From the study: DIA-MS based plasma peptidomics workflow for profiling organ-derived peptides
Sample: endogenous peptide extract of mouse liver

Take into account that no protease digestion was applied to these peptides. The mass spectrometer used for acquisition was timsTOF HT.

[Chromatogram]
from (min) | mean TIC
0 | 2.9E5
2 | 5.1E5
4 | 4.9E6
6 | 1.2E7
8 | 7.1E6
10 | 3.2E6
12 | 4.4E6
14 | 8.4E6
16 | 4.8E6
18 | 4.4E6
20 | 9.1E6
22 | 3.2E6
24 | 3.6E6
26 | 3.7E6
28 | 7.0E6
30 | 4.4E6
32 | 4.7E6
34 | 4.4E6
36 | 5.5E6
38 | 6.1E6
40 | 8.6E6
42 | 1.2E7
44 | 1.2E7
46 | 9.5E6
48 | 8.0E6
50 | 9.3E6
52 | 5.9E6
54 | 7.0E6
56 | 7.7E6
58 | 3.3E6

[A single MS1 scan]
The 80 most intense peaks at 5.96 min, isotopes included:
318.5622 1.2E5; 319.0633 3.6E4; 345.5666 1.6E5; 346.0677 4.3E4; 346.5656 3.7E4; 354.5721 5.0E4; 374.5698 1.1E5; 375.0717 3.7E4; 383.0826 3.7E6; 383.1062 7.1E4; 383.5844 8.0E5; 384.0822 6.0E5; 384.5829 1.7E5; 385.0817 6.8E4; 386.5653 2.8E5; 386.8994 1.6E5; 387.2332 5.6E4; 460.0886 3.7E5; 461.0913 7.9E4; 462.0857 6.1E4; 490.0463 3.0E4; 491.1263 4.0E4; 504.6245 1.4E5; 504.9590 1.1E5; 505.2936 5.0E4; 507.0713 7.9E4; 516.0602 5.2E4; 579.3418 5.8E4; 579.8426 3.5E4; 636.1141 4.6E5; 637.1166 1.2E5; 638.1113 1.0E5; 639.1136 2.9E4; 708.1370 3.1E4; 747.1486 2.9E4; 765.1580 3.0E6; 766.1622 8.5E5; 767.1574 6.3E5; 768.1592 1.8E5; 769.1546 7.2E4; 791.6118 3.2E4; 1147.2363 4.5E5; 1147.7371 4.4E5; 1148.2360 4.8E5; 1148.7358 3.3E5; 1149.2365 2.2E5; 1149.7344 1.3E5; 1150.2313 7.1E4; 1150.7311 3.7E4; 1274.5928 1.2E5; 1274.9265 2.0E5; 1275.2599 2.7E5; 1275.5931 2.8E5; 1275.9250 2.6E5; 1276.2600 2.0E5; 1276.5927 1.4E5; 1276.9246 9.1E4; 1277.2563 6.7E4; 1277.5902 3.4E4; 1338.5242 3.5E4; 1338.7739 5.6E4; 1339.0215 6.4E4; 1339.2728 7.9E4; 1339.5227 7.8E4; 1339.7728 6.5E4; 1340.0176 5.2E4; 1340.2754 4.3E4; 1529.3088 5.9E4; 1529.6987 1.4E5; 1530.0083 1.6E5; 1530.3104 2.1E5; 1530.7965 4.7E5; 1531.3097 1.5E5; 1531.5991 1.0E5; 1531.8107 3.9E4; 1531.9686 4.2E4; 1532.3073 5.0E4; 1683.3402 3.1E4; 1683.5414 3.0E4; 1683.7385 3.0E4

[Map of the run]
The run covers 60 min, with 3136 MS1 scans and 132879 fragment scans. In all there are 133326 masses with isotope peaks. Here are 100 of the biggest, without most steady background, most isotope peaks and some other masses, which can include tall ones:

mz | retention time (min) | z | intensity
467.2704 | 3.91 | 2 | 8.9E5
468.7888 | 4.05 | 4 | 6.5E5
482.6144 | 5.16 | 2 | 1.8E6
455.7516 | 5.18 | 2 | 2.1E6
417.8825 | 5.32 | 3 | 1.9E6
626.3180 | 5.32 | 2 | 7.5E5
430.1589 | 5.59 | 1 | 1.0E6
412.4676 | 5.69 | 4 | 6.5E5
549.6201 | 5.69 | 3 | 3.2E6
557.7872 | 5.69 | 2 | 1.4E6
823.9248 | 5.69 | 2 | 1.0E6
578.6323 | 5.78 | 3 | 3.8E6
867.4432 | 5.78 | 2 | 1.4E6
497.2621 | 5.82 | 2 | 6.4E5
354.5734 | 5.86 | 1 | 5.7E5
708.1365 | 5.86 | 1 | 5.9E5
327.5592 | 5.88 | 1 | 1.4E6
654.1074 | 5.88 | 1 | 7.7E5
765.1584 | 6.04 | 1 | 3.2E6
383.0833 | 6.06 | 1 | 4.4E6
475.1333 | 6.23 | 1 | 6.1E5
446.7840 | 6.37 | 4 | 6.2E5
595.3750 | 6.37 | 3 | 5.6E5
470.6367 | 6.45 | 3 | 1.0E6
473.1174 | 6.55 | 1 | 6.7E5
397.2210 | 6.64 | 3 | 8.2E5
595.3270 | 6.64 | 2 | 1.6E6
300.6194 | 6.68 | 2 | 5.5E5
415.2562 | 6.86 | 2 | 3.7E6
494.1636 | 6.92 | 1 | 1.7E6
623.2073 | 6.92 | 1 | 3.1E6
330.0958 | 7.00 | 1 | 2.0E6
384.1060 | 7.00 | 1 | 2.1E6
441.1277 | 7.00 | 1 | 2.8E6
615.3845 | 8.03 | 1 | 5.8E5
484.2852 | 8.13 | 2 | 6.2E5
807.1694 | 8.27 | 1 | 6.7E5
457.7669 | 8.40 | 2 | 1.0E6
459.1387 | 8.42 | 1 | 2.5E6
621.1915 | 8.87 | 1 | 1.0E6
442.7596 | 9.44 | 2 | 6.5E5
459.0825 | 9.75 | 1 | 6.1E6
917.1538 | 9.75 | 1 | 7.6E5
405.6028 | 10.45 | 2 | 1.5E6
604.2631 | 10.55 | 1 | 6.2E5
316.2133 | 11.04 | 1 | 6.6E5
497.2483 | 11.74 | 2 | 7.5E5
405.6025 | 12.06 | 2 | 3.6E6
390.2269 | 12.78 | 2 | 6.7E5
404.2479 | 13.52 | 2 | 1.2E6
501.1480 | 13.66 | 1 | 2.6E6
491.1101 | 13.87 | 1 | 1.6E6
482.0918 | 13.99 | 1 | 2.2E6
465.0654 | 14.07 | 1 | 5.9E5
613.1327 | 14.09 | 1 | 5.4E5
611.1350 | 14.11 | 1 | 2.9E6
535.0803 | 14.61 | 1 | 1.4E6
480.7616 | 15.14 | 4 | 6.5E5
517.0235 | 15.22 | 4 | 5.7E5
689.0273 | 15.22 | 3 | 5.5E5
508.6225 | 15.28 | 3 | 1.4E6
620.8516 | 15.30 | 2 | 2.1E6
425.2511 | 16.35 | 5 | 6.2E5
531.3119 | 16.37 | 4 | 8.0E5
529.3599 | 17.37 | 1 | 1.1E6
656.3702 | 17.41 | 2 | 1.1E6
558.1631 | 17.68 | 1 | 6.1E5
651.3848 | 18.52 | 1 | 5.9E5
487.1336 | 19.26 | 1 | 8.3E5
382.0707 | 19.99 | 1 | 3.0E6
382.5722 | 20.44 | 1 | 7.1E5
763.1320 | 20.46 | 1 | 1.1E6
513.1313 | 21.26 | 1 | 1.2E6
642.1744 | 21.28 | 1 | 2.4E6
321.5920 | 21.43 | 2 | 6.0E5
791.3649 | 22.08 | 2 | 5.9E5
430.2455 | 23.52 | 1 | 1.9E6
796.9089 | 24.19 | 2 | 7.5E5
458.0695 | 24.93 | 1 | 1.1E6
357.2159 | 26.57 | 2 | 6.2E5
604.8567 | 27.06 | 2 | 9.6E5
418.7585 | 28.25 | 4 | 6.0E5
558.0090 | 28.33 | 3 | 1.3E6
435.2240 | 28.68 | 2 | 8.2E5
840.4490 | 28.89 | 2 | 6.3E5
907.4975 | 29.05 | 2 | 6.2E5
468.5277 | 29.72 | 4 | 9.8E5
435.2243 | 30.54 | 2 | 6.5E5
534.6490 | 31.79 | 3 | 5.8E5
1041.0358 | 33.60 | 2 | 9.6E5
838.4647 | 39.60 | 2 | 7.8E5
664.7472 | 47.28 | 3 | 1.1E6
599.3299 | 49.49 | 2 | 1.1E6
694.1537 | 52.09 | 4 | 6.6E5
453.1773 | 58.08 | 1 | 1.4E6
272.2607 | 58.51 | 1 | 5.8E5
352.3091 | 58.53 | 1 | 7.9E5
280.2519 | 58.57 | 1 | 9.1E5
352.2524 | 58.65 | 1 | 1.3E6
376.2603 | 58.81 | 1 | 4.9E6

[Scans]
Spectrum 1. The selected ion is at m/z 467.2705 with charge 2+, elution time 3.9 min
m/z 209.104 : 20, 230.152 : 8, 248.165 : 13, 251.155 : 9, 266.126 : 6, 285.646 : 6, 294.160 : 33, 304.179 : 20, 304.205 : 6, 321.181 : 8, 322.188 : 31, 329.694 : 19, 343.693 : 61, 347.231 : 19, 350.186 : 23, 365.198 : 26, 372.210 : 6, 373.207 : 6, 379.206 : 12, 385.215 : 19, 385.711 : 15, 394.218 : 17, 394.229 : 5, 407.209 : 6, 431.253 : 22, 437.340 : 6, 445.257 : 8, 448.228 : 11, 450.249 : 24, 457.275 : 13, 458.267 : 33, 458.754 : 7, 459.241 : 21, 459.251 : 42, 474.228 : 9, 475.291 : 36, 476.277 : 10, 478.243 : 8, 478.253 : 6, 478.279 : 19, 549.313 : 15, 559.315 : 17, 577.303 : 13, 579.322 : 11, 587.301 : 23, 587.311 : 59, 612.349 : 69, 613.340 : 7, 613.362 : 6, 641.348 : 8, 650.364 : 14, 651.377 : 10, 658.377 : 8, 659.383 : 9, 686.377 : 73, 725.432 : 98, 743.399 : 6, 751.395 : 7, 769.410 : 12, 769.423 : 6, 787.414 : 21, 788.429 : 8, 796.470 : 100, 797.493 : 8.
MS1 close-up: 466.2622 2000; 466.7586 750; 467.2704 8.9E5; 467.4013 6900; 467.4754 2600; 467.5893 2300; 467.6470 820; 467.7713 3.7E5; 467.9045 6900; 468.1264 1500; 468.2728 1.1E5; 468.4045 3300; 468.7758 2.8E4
Peak assignments: 248.165: y2 +TK, 347.231: y3 +V, 475.291: y4 +Q, 612.349: y5 +H, 725.432: y6 +I, 796.470: y7 +A, 209.104: b2 +HA, 322.188: b3 +I, 459.251: b4 +H, 587.301: b5 +Q, 294.160: b5++, 686.377: b6 +V, 343.693: b6++, 787.414: b7 +T, 394.218: b7++, 230.152: y2-H2O, 457.275: y4-H2O, 304.179: b3-H2O, 285.646: b5-NH3++, 769.410: b7-H2O, 385.215: b7-H2O++, 431.253: a4, 559.315: a5, 458.267: parent-H2O++, 458.754: parent-NH3++, 266.126: HQ internal, 365.198: HQV internal, 450.249: AIHQ internal, 478.279: IHQV internal
Best hit: HAIHQVTK
Conf.: 0.99

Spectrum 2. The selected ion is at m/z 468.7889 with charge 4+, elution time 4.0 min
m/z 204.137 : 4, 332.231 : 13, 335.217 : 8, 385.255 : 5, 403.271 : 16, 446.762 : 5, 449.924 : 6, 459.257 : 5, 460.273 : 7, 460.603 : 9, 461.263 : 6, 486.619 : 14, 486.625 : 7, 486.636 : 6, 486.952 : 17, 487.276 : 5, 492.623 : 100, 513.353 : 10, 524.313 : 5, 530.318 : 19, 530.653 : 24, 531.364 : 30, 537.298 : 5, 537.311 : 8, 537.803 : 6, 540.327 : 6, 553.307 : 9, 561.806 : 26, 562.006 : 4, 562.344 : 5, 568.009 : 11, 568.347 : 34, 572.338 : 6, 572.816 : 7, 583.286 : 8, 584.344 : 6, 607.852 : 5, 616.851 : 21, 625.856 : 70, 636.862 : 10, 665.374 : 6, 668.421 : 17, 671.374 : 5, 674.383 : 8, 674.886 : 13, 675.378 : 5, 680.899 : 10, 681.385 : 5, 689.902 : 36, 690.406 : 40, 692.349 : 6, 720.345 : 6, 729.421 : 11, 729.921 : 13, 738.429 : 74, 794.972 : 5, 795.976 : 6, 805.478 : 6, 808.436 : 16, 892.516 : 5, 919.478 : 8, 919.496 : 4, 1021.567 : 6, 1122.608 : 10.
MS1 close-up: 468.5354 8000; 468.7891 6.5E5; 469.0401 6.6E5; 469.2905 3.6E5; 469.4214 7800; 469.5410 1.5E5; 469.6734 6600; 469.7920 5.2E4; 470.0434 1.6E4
Peak assignments: 204.137: y2 +GK, 332.231: y3 +K, 403.271: y4 +A, 531.364: y5 +K, 668.421: y6 +H, 805.478: y7 +H, 892.516: y8 +S, 446.762: y8++, 1021.567: y9 +E, 1122.608: y10 +T, 561.806: y10++, 625.856: y11++ +K, 689.902: y12++ +K, 460.273: y12+++, 738.429: y13++ +P, 492.623: y13+++, 794.972: y14++ +L, 530.318: y14+++, 568.009: y15+++ +L, 385.255: y4-H2O, 616.851: y11-H2O++, 680.899: y12-H2O++, 681.385: y12-NH3++, 729.421: y13-H2O++, 729.921: y13-NH3++, 584.344: PKKTE internal, 671.374: PKKTES internal, 460.603: y12+++ iso1, 530.653: y14+++ iso1, 690.406: y12++ iso1
Best hit: AVLLPKKTESHHKAKGK
Conf.: 0.99

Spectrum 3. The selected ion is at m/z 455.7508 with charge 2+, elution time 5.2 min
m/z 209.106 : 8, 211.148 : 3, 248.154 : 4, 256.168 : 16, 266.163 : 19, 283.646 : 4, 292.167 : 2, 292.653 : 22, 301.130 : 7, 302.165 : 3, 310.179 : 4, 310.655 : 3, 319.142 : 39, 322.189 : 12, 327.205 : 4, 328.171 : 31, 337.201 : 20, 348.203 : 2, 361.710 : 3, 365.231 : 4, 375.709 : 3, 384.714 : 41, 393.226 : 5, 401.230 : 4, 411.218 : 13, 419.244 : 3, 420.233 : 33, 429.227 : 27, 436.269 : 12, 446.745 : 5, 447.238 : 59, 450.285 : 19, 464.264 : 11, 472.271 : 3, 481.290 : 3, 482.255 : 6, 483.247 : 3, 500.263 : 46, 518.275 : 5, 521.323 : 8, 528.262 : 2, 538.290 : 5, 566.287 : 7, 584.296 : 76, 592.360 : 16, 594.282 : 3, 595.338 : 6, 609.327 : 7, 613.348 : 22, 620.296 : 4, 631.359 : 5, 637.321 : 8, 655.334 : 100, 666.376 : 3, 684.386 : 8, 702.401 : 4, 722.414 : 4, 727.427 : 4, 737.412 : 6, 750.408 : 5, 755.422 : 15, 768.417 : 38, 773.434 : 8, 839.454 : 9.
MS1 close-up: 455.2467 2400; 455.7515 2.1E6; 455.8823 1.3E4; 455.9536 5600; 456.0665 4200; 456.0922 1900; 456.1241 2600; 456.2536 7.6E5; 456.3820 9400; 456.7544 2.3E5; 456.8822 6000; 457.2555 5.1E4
Peak assignments: 319.142: y2 +YH, 447.238: y3 +K, 584.296: y4 +H, 292.653: y4++, 655.334: y5 +A, 328.171: y5++, 768.417: y6 +L, 384.714: y6++, 839.454: y7 +A, 420.233: y7++, 256.168: b3 +AAL, 327.205: b4 +A, 464.264: b5 +H, 592.360: b6 +K, 755.422: b7 +Y, 301.130: y2-H2O, 429.227: y3-H2O, 566.287: y4-H2O, 737.412: b7-H2O, 436.269: a5, 727.427: a7, 446.745: parent-H2O++, 209.106: AH internal, 266.163: HK internal, 292.167: KY internal, 322.189: LAH internal, 337.201: AHK internal, 393.226: ALAH internal, 450.285: LAHK internal, 500.263: AHKY internal
Best hit: AALAHKYH
Conf.: 0.99

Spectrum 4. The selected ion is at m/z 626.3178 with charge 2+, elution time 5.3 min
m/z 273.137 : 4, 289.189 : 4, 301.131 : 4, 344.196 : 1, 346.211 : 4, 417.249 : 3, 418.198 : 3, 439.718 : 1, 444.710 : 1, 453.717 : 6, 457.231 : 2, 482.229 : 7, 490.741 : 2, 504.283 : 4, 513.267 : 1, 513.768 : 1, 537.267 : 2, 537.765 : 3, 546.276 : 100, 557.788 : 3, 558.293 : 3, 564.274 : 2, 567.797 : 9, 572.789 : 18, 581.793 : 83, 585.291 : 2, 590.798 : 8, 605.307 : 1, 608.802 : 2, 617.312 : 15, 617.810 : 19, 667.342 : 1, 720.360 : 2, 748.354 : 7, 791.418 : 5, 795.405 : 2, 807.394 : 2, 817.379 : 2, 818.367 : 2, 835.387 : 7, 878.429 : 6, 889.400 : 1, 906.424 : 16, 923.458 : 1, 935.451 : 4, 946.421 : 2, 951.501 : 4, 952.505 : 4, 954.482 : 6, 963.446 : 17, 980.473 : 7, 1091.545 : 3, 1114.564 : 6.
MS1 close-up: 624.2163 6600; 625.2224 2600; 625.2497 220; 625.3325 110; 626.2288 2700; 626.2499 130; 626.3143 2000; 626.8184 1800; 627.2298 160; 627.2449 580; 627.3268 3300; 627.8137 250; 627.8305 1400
Peak assignments: 289.189: y3 +KAA, 346.211: y4 +G, 417.249: y5 +A, 504.283: y6 +S, 667.342: y7 +Y, 795.405: y8 +Q, 951.501: y9 +R, 1114.564: y10 +Y, 557.788: y10++, 301.131: b2 +HY, 457.231: b3 +R, 585.291: b4 +Q, 748.354: b5 +Y, 835.387: b6 +S, 418.198: b6++, 906.424: b7 +A, 453.717: b7++, 963.446: b8 +G, 482.229: b8++, 1091.545: b9 +K, 546.276: b9++, 581.793: b10++ +A, 817.379: b6-H2O, 818.367: b6-NH3, 889.400: b7-NH3, 444.710: b7-H2O++, 946.421: b8-NH3, 537.267: b9-H2O++, 537.765: b9-NH3++, 572.789: b10-H2O++, 273.137: a2, 720.360: a5, 807.394: a6, 878.429: a7, 935.451: a8, 617.312: parent-H2O++, 617.810: parent-NH3++, 344.196: SAGK internal, 558.293: y10++ iso1, 952.505: y9 iso1
Best hit: HYRQYSAGKAA
Conf.: 0.99

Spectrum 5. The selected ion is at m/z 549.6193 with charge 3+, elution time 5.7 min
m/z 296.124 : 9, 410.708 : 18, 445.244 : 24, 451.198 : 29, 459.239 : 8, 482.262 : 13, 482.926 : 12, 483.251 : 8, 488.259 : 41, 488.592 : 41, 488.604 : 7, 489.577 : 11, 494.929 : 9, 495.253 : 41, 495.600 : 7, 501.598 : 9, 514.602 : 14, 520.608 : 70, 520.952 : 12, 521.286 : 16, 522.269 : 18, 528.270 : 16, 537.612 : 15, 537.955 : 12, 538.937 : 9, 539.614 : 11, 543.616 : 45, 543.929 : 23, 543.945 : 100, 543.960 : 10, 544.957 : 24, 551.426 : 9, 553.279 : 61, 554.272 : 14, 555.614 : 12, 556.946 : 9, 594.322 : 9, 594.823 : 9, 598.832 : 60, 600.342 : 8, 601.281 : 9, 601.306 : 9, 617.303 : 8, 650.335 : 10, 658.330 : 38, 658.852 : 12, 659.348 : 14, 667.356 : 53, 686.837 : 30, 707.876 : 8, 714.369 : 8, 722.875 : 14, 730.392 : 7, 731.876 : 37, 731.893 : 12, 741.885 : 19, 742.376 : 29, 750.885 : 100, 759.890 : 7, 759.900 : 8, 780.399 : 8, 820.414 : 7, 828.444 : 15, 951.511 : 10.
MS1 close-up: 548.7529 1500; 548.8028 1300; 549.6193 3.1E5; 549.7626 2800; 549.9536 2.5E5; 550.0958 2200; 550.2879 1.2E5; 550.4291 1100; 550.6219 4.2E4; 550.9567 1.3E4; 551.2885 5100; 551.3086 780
Peak assignments: 617.303: y6, 730.392: y7 +I, 598.832: y11++, 667.356: y12++ +H, 445.244: y12+++, 731.876: y13++ +E, 488.259: y13+++, 780.399: y14++ +P, 520.608: y14+++, 451.198: b4, 820.414: b7 +VNR, 410.708: b7++, 459.239: b8++ +P, 601.306: b11++ +ING, 658.330: b12++ +N, 686.837: b13++ +G, 750.885: b14++ +K, 658.852: y12-NH3++, 722.875: y13-H2O++, 296.124: b3-H2O, 741.885: b14-H2O++, 742.376: b14-NH3++, 543.616: parent-H2O+++, 543.945: parent-NH3+++, 553.279: PINGNG internal, 488.592: y13+++ iso1, 659.348: y12-NH3++ iso1
Best hit: SPEHVNRPINGNGKQ
Conf.: 0.99

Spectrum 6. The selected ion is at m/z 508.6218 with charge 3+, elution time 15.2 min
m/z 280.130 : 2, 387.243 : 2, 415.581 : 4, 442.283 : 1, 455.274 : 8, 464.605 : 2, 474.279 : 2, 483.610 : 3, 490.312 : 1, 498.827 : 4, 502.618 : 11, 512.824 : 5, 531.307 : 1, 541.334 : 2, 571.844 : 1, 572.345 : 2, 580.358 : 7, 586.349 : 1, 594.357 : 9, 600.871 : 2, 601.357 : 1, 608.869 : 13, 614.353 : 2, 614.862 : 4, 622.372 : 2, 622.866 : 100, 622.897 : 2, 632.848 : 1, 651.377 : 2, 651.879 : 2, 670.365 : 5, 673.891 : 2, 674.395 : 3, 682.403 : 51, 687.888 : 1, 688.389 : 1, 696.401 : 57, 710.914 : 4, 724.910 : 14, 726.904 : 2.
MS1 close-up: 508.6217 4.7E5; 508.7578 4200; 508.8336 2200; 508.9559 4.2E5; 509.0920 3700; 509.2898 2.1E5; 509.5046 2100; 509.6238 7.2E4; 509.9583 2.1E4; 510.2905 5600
Peak assignments: 280.130: y3 +FGG, 670.365: y12++, 726.904: y13++ +L, 512.824: b9++, 594.357: b10++ +Y, 622.866: b11++ +G, 696.401: b12++ +F, 724.910: b13++ +G, 580.358: b5-NH3, 614.353: b11-NH3++, 687.888: b12-NH3++, 502.618: parent-H2O+++, 688.389: b12-NH3++ iso1
Best hit: ALKRQGRTLYGFGG
Conf.: 0.99

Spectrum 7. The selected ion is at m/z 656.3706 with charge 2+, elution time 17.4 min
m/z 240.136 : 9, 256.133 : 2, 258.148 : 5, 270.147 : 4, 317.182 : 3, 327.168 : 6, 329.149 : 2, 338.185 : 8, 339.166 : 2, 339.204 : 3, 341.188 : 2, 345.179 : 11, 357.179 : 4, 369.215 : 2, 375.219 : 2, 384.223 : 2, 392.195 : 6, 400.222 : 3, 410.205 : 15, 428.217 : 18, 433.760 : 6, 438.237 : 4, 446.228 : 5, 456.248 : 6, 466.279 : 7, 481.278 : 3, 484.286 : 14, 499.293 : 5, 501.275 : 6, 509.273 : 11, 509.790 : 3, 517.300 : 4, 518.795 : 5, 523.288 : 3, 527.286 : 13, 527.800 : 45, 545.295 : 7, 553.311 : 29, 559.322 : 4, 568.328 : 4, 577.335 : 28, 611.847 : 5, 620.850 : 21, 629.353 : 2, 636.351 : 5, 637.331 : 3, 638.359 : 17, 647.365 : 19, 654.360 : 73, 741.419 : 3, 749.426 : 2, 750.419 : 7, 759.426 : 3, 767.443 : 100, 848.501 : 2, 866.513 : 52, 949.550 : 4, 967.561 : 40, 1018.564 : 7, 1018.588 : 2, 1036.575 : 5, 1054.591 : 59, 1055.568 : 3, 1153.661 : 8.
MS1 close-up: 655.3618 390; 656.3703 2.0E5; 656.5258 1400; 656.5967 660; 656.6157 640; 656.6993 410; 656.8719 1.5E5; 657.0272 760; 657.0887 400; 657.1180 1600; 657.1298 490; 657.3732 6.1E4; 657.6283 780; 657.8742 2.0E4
Peak assignments: 338.185: y2 +YR, 466.279: y3 +K, 553.311: y4 +S, 654.360: y5 +T, 767.443: y6 +L, 384.223: y6++, 866.513: y7 +V, 433.760: y7++, 967.561: y8 +T, 484.286: y8++, 1054.591: y9 +S, 527.800: y9++, 1153.661: y10 +V, 577.335: y10++, 620.850: y11++ +S, 258.148: b3 +ASV, 345.179: b4 +S, 446.228: b5 +T, 545.295: b6 +V, 759.426: b8 +LT, 636.351: y5-H2O, 637.331: y5-NH3, 749.426: y6-H2O, 750.419: y6-NH3, 375.219: y6-H2O++, 848.501: y7-H2O, 949.550: y8-H2O, 1036.575: y9-H2O, 518.795: y9-H2O++, 568.328: y10-H2O++, 611.847: y11-H2O++, 240.136: b3-H2O, 327.168: b4-H2O, 428.217: b5-H2O, 527.286: b6-H2O, 741.419: b8-H2O, 317.182: a4, 517.300: a6, 647.365: parent-H2O++
Best hit: ASVSTVLTSKYR
Conf.: 0.99

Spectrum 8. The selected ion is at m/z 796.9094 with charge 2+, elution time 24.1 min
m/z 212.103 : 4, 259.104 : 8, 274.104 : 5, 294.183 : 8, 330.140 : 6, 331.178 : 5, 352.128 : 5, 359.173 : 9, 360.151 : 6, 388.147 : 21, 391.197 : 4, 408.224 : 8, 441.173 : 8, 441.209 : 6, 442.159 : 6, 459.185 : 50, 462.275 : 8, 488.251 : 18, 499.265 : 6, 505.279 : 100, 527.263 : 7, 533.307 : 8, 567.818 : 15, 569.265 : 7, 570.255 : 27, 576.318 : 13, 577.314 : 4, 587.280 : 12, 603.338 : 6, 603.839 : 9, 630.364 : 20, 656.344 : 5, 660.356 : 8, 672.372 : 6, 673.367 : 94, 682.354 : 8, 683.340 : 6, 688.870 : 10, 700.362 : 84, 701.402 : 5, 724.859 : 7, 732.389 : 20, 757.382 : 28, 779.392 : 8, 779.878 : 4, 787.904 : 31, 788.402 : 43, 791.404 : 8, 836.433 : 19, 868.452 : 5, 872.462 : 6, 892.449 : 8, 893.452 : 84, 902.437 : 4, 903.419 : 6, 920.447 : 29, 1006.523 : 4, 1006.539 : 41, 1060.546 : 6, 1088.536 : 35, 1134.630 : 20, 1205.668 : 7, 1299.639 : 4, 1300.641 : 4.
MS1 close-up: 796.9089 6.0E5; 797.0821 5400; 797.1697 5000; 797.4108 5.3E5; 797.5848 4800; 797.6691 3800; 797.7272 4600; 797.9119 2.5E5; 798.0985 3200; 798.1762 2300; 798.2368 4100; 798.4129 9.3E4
Peak assignments: 294.183: y2 +FK, 408.224: y3 +N, 505.279: y4 +P, 576.318: y5 +A, 673.367: y6 +P, 836.433: y7 +Y, 893.452: y8 +G, 1006.539: y9 +I, 1134.630: y10 +K, 567.818: y10++, 1205.668: y11 +A, 603.338: y11++, 660.356: y12++ +N, 688.870: y13++ +G, 732.389: y14++ +S, 274.104: b3 +[+42.0106]-SSG, 388.147: b4 +N, 459.185: b5 +A, 587.280: b6 +K, 700.362: b7 +I, 757.382: b8 +G, 920.447: b9 +Y, 1088.536: b11 +PA, 1299.639: b13 +PN, 391.197: y3-NH3, 488.251: y4-NH3, 656.344: y6-NH3, 441.173: b5-H2O, 442.159: b5-NH3, 569.265: b6-H2O, 570.255: b6-NH3, 682.354: b7-H2O, 683.340: b7-NH3, 902.437: b9-H2O, 903.419: b9-NH3, 360.151: a4, 672.372: a7, 892.449: a9, 1060.546: a11, 787.904: parent-H2O++, 788.402: parent-NH3++, 212.103: PN internal, 259.104: SGN internal, 330.140: SGNA internal, 359.173: PNF internal, 462.275: KIGY internal, 527.263: PAPNF internal, 603.839: y11++ iso1, 1300.641: b13 iso1
Best hit: [+42.0106]-SSGNAKIGYPAPNFK
Conf.: 0.99

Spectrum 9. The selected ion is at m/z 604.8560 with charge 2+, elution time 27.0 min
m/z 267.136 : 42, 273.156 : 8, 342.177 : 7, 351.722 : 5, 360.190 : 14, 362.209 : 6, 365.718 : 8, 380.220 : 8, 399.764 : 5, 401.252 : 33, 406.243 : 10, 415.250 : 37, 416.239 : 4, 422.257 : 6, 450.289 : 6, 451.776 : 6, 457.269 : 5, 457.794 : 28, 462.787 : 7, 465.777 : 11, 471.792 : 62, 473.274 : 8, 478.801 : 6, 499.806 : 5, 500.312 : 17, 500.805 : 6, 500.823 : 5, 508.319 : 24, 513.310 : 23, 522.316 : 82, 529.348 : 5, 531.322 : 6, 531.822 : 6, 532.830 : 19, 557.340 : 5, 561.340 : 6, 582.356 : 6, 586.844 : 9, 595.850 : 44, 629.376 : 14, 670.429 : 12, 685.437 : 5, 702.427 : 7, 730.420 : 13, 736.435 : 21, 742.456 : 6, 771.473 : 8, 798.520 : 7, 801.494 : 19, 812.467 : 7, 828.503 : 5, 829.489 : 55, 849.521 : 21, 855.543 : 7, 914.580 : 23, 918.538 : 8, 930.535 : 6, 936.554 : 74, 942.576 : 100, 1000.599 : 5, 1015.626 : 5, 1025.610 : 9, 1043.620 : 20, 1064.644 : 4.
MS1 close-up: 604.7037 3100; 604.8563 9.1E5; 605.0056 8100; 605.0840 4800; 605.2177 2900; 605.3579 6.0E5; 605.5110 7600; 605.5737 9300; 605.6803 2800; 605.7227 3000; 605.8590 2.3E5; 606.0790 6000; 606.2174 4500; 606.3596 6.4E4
Peak assignments: 267.136: y2 +TF, 380.220: y3 +L, 736.435: y6 +RTV, 849.521: y7 +I, 936.554: y8 +S, 1064.644: y9 +K, 532.830: y9++, 561.340: y10++ +G, 273.156: b3 +SGK, 360.190: b4 +S, 473.274: b5 +I, 629.376: b6 +R, 730.420: b7 +T, 365.718: b7++, 829.489: b8 +V, 415.250: b8++, 942.576: b9 +L, 471.792: b9++, 1043.620: b10 +T, 522.316: b10++, 362.209: y3-H2O, 918.538: y8-H2O, 342.177: b4-H2O, 812.467: b8-NH3, 406.243: b8-H2O++, 462.787: b9-H2O++, 1025.610: b10-H2O, 513.310: b10-H2O++, 702.427: a7, 801.494: a8, 914.580: a9, 1015.626: a10, 595.850: parent-H2O++
Best hit: SGKSIRTVLTF
Conf.: 0.99

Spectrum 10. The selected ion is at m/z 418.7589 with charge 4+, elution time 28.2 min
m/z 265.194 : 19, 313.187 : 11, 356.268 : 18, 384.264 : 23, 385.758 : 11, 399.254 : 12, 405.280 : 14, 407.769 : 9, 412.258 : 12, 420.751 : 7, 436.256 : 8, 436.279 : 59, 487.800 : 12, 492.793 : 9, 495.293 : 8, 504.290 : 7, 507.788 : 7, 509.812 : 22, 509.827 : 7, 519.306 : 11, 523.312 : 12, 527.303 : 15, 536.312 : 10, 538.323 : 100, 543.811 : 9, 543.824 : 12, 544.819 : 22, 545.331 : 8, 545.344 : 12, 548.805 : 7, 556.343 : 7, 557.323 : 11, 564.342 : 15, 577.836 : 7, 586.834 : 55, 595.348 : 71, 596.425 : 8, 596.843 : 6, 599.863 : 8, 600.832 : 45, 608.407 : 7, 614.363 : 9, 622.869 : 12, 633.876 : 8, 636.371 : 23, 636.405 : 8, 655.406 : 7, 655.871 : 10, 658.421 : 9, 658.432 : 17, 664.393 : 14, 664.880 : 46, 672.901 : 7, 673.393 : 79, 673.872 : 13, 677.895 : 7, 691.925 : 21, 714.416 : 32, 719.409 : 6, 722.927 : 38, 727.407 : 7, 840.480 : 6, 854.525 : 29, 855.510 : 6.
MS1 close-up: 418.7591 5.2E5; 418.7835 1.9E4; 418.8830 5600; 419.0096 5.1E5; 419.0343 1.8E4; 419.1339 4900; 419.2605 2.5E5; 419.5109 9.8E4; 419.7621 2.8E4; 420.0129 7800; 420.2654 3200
Peak assignments: 545.344: y5, 658.432: y6 +I, 407.769: y7++ +R, 436.279: y8++ +G, 509.812: y9++ +F, 538.323: y10++ +G, 595.348: y11++ +N, 673.393: y13++ +GV, 722.927: y14++ +V, 384.264: b4, 564.342: b11++, 399.254: y7-NH3++, 854.525: y8-NH3, 586.834: y11-NH3++, 636.371: y12-NH3++, 664.393: y13-H2O++, 664.880: y13-NH3++, 714.416: y14-NH3++, 840.480: b9-H2O, 356.268: a4
Best hit: VKVGVNGFGRIGRLVT
Conf.: 0.99

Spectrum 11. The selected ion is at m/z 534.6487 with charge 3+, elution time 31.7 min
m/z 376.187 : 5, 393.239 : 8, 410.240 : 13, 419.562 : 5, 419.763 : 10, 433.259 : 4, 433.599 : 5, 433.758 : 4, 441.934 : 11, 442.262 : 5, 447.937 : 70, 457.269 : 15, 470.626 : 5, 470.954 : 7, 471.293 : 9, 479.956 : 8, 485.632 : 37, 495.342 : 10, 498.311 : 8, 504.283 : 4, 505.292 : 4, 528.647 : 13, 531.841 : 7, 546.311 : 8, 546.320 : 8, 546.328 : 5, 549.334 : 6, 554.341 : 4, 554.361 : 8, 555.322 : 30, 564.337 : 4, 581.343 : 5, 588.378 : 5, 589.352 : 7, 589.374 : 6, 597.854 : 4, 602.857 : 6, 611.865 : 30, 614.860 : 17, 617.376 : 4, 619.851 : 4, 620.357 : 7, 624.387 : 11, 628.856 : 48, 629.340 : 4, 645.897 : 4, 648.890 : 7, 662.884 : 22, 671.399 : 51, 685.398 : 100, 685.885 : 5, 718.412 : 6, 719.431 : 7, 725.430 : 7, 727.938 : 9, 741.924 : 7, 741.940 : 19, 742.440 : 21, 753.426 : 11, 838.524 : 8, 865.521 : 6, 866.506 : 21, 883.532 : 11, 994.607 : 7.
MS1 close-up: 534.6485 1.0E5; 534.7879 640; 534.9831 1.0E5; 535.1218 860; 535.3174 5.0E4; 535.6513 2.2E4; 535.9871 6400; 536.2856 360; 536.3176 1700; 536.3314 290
Peak assignments: 495.342: b4, 624.387: b5 +E, 753.426: b6 +E, 866.506: b7 +I, 433.758: b7++, 994.607: b8 +K, 555.322: b9++ +D, 628.856: b10++ +F, 685.398: b11++ +L, 741.940: b12++ +L, 718.412: y6-H2O, 546.311: b9-H2O++, 619.851: b10-H2O++, 725.430: a6, 528.647: parent-H2O+++, 376.187: DFL internal, 504.283: IKDF internal, 742.440: b12++ iso1
Best hit: PRKIEEIKDFLLT
Conf.: 0.99

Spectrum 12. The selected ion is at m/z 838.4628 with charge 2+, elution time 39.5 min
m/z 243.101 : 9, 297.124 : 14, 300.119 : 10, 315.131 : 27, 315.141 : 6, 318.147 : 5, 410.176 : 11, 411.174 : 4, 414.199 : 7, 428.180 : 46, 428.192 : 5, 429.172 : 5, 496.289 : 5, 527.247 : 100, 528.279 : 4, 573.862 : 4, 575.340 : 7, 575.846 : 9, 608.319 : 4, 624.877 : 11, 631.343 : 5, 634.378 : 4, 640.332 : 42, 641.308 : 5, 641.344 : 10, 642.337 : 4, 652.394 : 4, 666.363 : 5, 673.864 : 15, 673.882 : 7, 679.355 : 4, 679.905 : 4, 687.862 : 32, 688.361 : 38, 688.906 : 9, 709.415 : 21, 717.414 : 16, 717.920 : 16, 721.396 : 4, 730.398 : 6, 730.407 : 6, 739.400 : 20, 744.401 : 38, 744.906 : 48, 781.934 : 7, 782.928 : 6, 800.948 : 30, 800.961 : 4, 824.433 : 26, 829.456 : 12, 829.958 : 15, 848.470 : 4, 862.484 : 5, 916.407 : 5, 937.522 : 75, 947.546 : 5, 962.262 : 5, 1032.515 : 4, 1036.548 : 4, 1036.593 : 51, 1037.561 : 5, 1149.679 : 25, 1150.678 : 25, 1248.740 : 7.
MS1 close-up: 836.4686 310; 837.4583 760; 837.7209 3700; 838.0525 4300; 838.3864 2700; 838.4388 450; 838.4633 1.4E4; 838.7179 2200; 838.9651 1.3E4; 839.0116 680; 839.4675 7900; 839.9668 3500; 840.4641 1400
Peak assignments: 496.289: y5, 652.394: y6 +R, 709.415: y7 +G, 824.433: y8 +D, 937.522: y9 +L, 1036.593: y10 +V, 1149.679: y11 +L, 575.340: y11++, 1248.740: y12 +V, 624.877: y12++, 688.906: y13++ +Q, 717.414: y14++ +G, 781.934: y15++ +E, 243.101: b2 +[+42.0106]-AE, 300.119: b3 +G, 428.180: b4 +Q, 527.247: b5 +V, 640.332: b6 +L, 739.400: b7 +V, 687.862: b13++, 744.401: b14++ +L, 800.948: b15++ +L, 679.905: y13-H2O++, 721.396: b7-H2O, 679.355: b13-NH3++, 829.456: parent-H2O++, 829.958: parent-NH3++, 315.131: EGQ internal, 414.199: EGQV internal, 575.846: y11++ iso1, 688.361: b13++ iso1, 717.920: y14++ iso1, 744.906: b14++ iso1, 1150.678: y11 iso1
Best hit: [+42.0106]-AEGQVLVLDGRGHLLG
Conf.: 0.99

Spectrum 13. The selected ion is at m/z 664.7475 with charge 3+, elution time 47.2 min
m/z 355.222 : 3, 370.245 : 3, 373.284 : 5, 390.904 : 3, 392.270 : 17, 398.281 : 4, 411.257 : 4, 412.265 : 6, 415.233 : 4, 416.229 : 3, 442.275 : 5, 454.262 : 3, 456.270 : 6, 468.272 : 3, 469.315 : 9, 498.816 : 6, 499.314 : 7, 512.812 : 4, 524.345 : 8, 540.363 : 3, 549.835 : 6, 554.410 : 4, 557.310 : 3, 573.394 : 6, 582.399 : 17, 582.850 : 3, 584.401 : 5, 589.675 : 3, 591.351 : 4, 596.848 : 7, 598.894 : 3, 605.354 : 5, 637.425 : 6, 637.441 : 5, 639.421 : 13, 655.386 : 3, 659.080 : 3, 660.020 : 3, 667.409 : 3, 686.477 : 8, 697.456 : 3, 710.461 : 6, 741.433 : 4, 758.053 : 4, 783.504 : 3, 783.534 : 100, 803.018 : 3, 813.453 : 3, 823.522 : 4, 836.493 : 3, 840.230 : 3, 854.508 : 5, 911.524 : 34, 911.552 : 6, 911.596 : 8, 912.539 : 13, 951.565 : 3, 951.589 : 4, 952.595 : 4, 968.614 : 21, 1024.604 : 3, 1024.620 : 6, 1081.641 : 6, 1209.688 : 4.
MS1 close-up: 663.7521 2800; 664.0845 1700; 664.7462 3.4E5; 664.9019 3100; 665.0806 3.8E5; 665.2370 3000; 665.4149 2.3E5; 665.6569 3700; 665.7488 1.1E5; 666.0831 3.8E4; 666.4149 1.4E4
Peak assignments: 373.284: y3 +LLK, 573.394: y5 +SL, 686.477: y6 +L, 783.534: y7 +P, 392.270: y7++, 911.596: y8 +Q, 968.614: y9 +G, 370.245: b4, 469.315: b5 +V, 582.399: b6 +L, 639.421: b7 +G, 710.461: b8 +A, 854.508: b10 +SG, 911.524: b11 +G, 456.270: b11++, 1024.620: b12 +I, 512.812: b12++, 1081.641: b13 +G, 1209.688: b14 +Q, 605.354: b14++, 951.589: y9-NH3, 952.595: y20-NH3++, 836.493: b10-H2O, 659.080: parent-NH3+++, 524.345: PLSLL internal, 637.425: PLSLLL internal
Best hit: AKVAVLGASGGIGQPLSLLLK
Conf.: 0.99

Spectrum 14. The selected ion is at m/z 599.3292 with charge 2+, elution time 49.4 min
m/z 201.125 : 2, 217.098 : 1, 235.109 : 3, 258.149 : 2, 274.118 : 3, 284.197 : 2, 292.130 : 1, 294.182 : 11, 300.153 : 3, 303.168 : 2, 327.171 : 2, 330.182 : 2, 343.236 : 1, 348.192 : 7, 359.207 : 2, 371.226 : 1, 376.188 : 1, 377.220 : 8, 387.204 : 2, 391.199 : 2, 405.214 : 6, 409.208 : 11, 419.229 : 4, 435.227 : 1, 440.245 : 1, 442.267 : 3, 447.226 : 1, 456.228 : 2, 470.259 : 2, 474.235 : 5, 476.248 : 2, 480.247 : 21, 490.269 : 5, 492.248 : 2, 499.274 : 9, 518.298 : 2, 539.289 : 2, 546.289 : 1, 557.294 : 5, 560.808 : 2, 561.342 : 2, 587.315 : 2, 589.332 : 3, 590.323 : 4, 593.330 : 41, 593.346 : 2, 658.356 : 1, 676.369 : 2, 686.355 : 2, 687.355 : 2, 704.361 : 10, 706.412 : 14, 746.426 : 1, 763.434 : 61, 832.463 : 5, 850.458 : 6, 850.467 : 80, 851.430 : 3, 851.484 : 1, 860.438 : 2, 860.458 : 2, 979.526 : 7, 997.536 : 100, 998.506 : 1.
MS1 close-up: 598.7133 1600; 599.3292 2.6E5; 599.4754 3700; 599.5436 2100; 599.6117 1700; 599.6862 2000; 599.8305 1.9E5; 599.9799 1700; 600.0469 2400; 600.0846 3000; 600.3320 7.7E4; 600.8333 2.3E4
Peak assignments: 294.182: y2 +FK, 409.208: y3 +D, 480.247: y4 +A, 593.330: y5 +L, 706.412: y6 +I, 763.434: y7 +G, 850.467: y8 +S, 997.536: y9 +F, 499.274: y9++, 201.125: b2 +SI, 348.192: b3 +F, 435.227: b4 +S, 492.248: b5 +G, 391.199: y3-H2O, 832.463: y8-H2O, 979.526: y9-H2O, 490.269: y9-H2O++, 330.182: b3-H2O, 474.235: b5-H2O, 587.315: b6-H2O, 590.323: parent-H2O++, 217.098: FS-H2O internal, 235.109: FS internal, 274.118: FSG-H2O internal, 284.197: GIL internal, 292.130: FSG internal, 300.153: LAD internal, 405.214: IFSG internal, 447.226: LADF internal
Best hit: SIFSGILADFK
Conf.: 0.99

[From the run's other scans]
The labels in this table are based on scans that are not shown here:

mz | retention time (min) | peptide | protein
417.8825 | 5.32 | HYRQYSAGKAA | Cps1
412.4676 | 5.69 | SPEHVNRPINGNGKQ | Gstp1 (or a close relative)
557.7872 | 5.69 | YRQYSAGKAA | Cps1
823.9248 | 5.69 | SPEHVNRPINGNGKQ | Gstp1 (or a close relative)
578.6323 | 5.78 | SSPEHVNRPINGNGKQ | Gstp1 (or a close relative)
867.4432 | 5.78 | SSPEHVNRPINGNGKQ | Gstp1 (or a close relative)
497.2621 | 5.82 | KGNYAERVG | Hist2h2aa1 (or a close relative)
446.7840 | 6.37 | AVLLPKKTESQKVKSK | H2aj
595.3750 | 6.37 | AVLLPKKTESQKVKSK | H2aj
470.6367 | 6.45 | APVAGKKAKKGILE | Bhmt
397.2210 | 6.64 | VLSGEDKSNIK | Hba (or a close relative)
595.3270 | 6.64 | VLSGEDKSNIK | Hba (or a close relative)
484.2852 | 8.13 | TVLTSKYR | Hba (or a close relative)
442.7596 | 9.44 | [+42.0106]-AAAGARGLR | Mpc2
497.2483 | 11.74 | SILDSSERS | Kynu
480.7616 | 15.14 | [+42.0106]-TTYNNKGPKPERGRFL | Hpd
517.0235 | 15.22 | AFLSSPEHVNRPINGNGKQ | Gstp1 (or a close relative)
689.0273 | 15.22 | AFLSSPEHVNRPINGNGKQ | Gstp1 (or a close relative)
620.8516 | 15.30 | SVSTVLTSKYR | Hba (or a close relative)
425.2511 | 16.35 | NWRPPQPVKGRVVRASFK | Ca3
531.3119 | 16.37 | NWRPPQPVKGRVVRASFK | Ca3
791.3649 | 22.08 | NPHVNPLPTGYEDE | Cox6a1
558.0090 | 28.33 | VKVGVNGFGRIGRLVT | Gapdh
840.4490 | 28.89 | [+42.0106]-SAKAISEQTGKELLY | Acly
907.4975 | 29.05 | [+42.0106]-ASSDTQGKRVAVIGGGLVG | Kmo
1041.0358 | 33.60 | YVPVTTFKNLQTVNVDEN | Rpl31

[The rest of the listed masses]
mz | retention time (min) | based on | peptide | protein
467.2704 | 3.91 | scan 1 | HAIHQVTK | Got2
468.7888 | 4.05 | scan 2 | AVLLPKKTESHHKAKGK | Hist2h2aa1 (or a close relative)
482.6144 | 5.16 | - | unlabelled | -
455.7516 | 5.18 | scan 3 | AALAHKYH | Hbb-bs
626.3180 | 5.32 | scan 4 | HYRQYSAGKAA | Cps1
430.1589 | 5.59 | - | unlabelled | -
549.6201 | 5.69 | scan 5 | SPEHVNRPINGNGKQ | Gstp1 (or a close relative)
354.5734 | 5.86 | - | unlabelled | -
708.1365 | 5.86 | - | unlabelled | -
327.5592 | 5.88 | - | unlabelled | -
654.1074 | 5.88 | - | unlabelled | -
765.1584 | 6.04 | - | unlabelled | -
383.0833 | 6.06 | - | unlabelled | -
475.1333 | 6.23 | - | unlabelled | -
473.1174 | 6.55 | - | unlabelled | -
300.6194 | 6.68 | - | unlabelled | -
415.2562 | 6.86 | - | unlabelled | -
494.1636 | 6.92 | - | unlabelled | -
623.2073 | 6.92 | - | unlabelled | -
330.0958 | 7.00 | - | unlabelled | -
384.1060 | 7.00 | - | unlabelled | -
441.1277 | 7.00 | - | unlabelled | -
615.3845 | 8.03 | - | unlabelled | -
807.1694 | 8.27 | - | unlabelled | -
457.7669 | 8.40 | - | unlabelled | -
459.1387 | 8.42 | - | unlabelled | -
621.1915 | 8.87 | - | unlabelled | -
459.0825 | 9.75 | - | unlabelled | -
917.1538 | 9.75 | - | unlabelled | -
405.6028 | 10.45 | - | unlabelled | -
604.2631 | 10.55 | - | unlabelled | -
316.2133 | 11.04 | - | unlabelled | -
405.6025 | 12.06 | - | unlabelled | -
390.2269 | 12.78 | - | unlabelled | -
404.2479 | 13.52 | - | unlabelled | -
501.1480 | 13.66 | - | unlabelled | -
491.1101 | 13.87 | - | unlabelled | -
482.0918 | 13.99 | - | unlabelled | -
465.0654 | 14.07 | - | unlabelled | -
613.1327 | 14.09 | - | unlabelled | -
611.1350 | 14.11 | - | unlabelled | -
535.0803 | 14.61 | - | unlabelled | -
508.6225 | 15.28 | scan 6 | ALKRQGRTLYGFGG | H4c1
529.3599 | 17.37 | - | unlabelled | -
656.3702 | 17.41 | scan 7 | ASVSTVLTSKYR | Hba (or a close relative)
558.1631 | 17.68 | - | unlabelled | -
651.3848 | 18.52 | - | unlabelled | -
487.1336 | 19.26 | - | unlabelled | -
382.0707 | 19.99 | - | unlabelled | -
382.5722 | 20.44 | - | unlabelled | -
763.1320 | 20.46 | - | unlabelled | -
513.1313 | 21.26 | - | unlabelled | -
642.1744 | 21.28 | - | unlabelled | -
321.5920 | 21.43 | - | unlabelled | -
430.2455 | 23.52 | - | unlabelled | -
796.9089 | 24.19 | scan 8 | [+42.0106]-SSGNAKIGYPAPNFK | Prdx1
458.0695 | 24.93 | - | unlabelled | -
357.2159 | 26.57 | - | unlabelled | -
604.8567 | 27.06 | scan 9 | SGKSIRTVLTF | Adh1 (or a close relative)
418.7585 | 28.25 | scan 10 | VKVGVNGFGRIGRLVT | Gapdh
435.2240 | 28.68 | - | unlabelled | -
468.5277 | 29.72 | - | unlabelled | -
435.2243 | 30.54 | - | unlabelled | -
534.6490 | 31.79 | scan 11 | PRKIEEIKDFLLT | Rpl38
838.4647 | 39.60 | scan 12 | [+42.0106]-AEGQVLVLDGRGHLLG | Rpl13a
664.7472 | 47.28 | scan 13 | AKVAVLGASGGIGQPLSLLLK | Mdh2
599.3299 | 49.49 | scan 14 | SIFSGILADFK | Abat
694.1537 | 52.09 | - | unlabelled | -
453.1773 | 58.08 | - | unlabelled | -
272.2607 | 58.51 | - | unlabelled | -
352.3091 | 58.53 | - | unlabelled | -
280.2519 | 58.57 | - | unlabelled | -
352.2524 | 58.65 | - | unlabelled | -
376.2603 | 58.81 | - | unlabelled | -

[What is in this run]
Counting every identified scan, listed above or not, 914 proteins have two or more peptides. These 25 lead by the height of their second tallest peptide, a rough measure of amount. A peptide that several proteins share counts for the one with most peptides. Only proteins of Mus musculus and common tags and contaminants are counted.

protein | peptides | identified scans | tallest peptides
Glutathione S-transferase P 1 (Gstp1, P19157) | 64 | 140 | 3.8E6 3.2E6 5.7E5
Hemoglobin subunit alpha (Hba, P01942) | 78 | 217 | 2.1E6 1.6E6 1.1E6
Carbamoyl-phosphate synthase [ammonia], mitochondrial (Cps1, Q8C196) | 89 | 141 | 1.9E6 1.4E6 1.2E5
Histone H2A type 2-A (Hist2h2aa1, Q6GSS7) (or a close relative) | 27 | 67 | 6.5E5 6.4E5 2.8E5
Beta-globin (Hbb-bs, A8DUK4) | 43 | 96 | 2.1E6 5.6E5 5.2E5
Aspartate aminotransferase, mitochondrial (Got2, P05202) | 12 | 22 | 8.9E5 5.3E5 8.2E4
Malate dehydrogenase, mitochondrial (Mdh2, P08249) | 13 | 43 | 1.1E6 4.6E5 5.1E4
Sterol carrier protein 2 (Scp2, P32020) | 61 | 152 | 4.4E5 4.3E5 3.3E5
Glutathione S-transferase A3 (Gsta3, P30115) | 18 | 52 | 4.4E5 4.1E5 1.5E5
Glyceraldehyde-3-phosphate dehydrogenase (Gapdh, P16858) | 18 | 48 | 1.3E6 3.8E5 2.2E5
Carbonic anhydrase 3 (Ca3, P16015) | 39 | 97 | 8.0E5 3.7E5 2.3E5
Alcohol dehydrogenase 1 (Adh1, P00329) | 25 | 57 | 9.6E5 3.1E5 3.0E5
4-hydroxyphenylpyruvate dioxygenase (Hpd, P49429) | 8 | 25 | 6.5E5 2.9E5 1.0E5
ATP synthase peripheral stalk subunit b, mitochondrial (Atp5pb, Q9CQQ7) | 8 | 32 | 4.3E5 2.8E5 7.1E4
Histone H2A.J (H2aj, Q8R1M2) | 10 | 22 | 6.2E5 2.8E5 2.3E5
Histone H4 (H4c1, P62806) | 11 | 20 | 1.4E6 2.7E5 2.0E5
Glutathione S-transferase Mu 1 (Gstm1, P10649) | 23 | 170 | 4.6E5 2.6E5 2.1E5
Histone H2A type 1-B (H2ac4, C0HKE1) (or a close relative) | 5 | 11 | 3.7E5 2.5E5 3.6E4
Cytochrome c oxidase subunit 7C, mitochondrial (Cox7c, P17665) | 16 | 71 | 2.4E5 2.2E5 2.0E5
Cytochrome c oxidase subunit 7A2, mitochondrial (Cox7a2, P48771) | 9 | 49 | 4.0E5 2.1E5 1.9E5
NADH dehydrogenase [ubiquinone] 1 beta subcomplex subunit 1 (Ndufb1, P0DN34) | 4 | 9 | 2.4E5 2.1E5 1200
Betaine--homocysteine S-methyltransferase 1 (Bhmt, O35490) | 35 | 63 | 1.0E6 2.0E5 1.7E5
Small ribosomal subunit protein eS19 (Rps19, Q9CZX8) | 19 | 35 | 3.7E5 2.0E5 7.6E4
ATP synthase F(1) complex subunit alpha, mitochondrial (Atp5f1a, Q03265) | 17 | 44 | 4.4E5 1.9E5 9.5E4
Argininosuccinate synthase (Ass1, P16460) | 24 | 34 | 4.8E5 1.9E5 9.1E4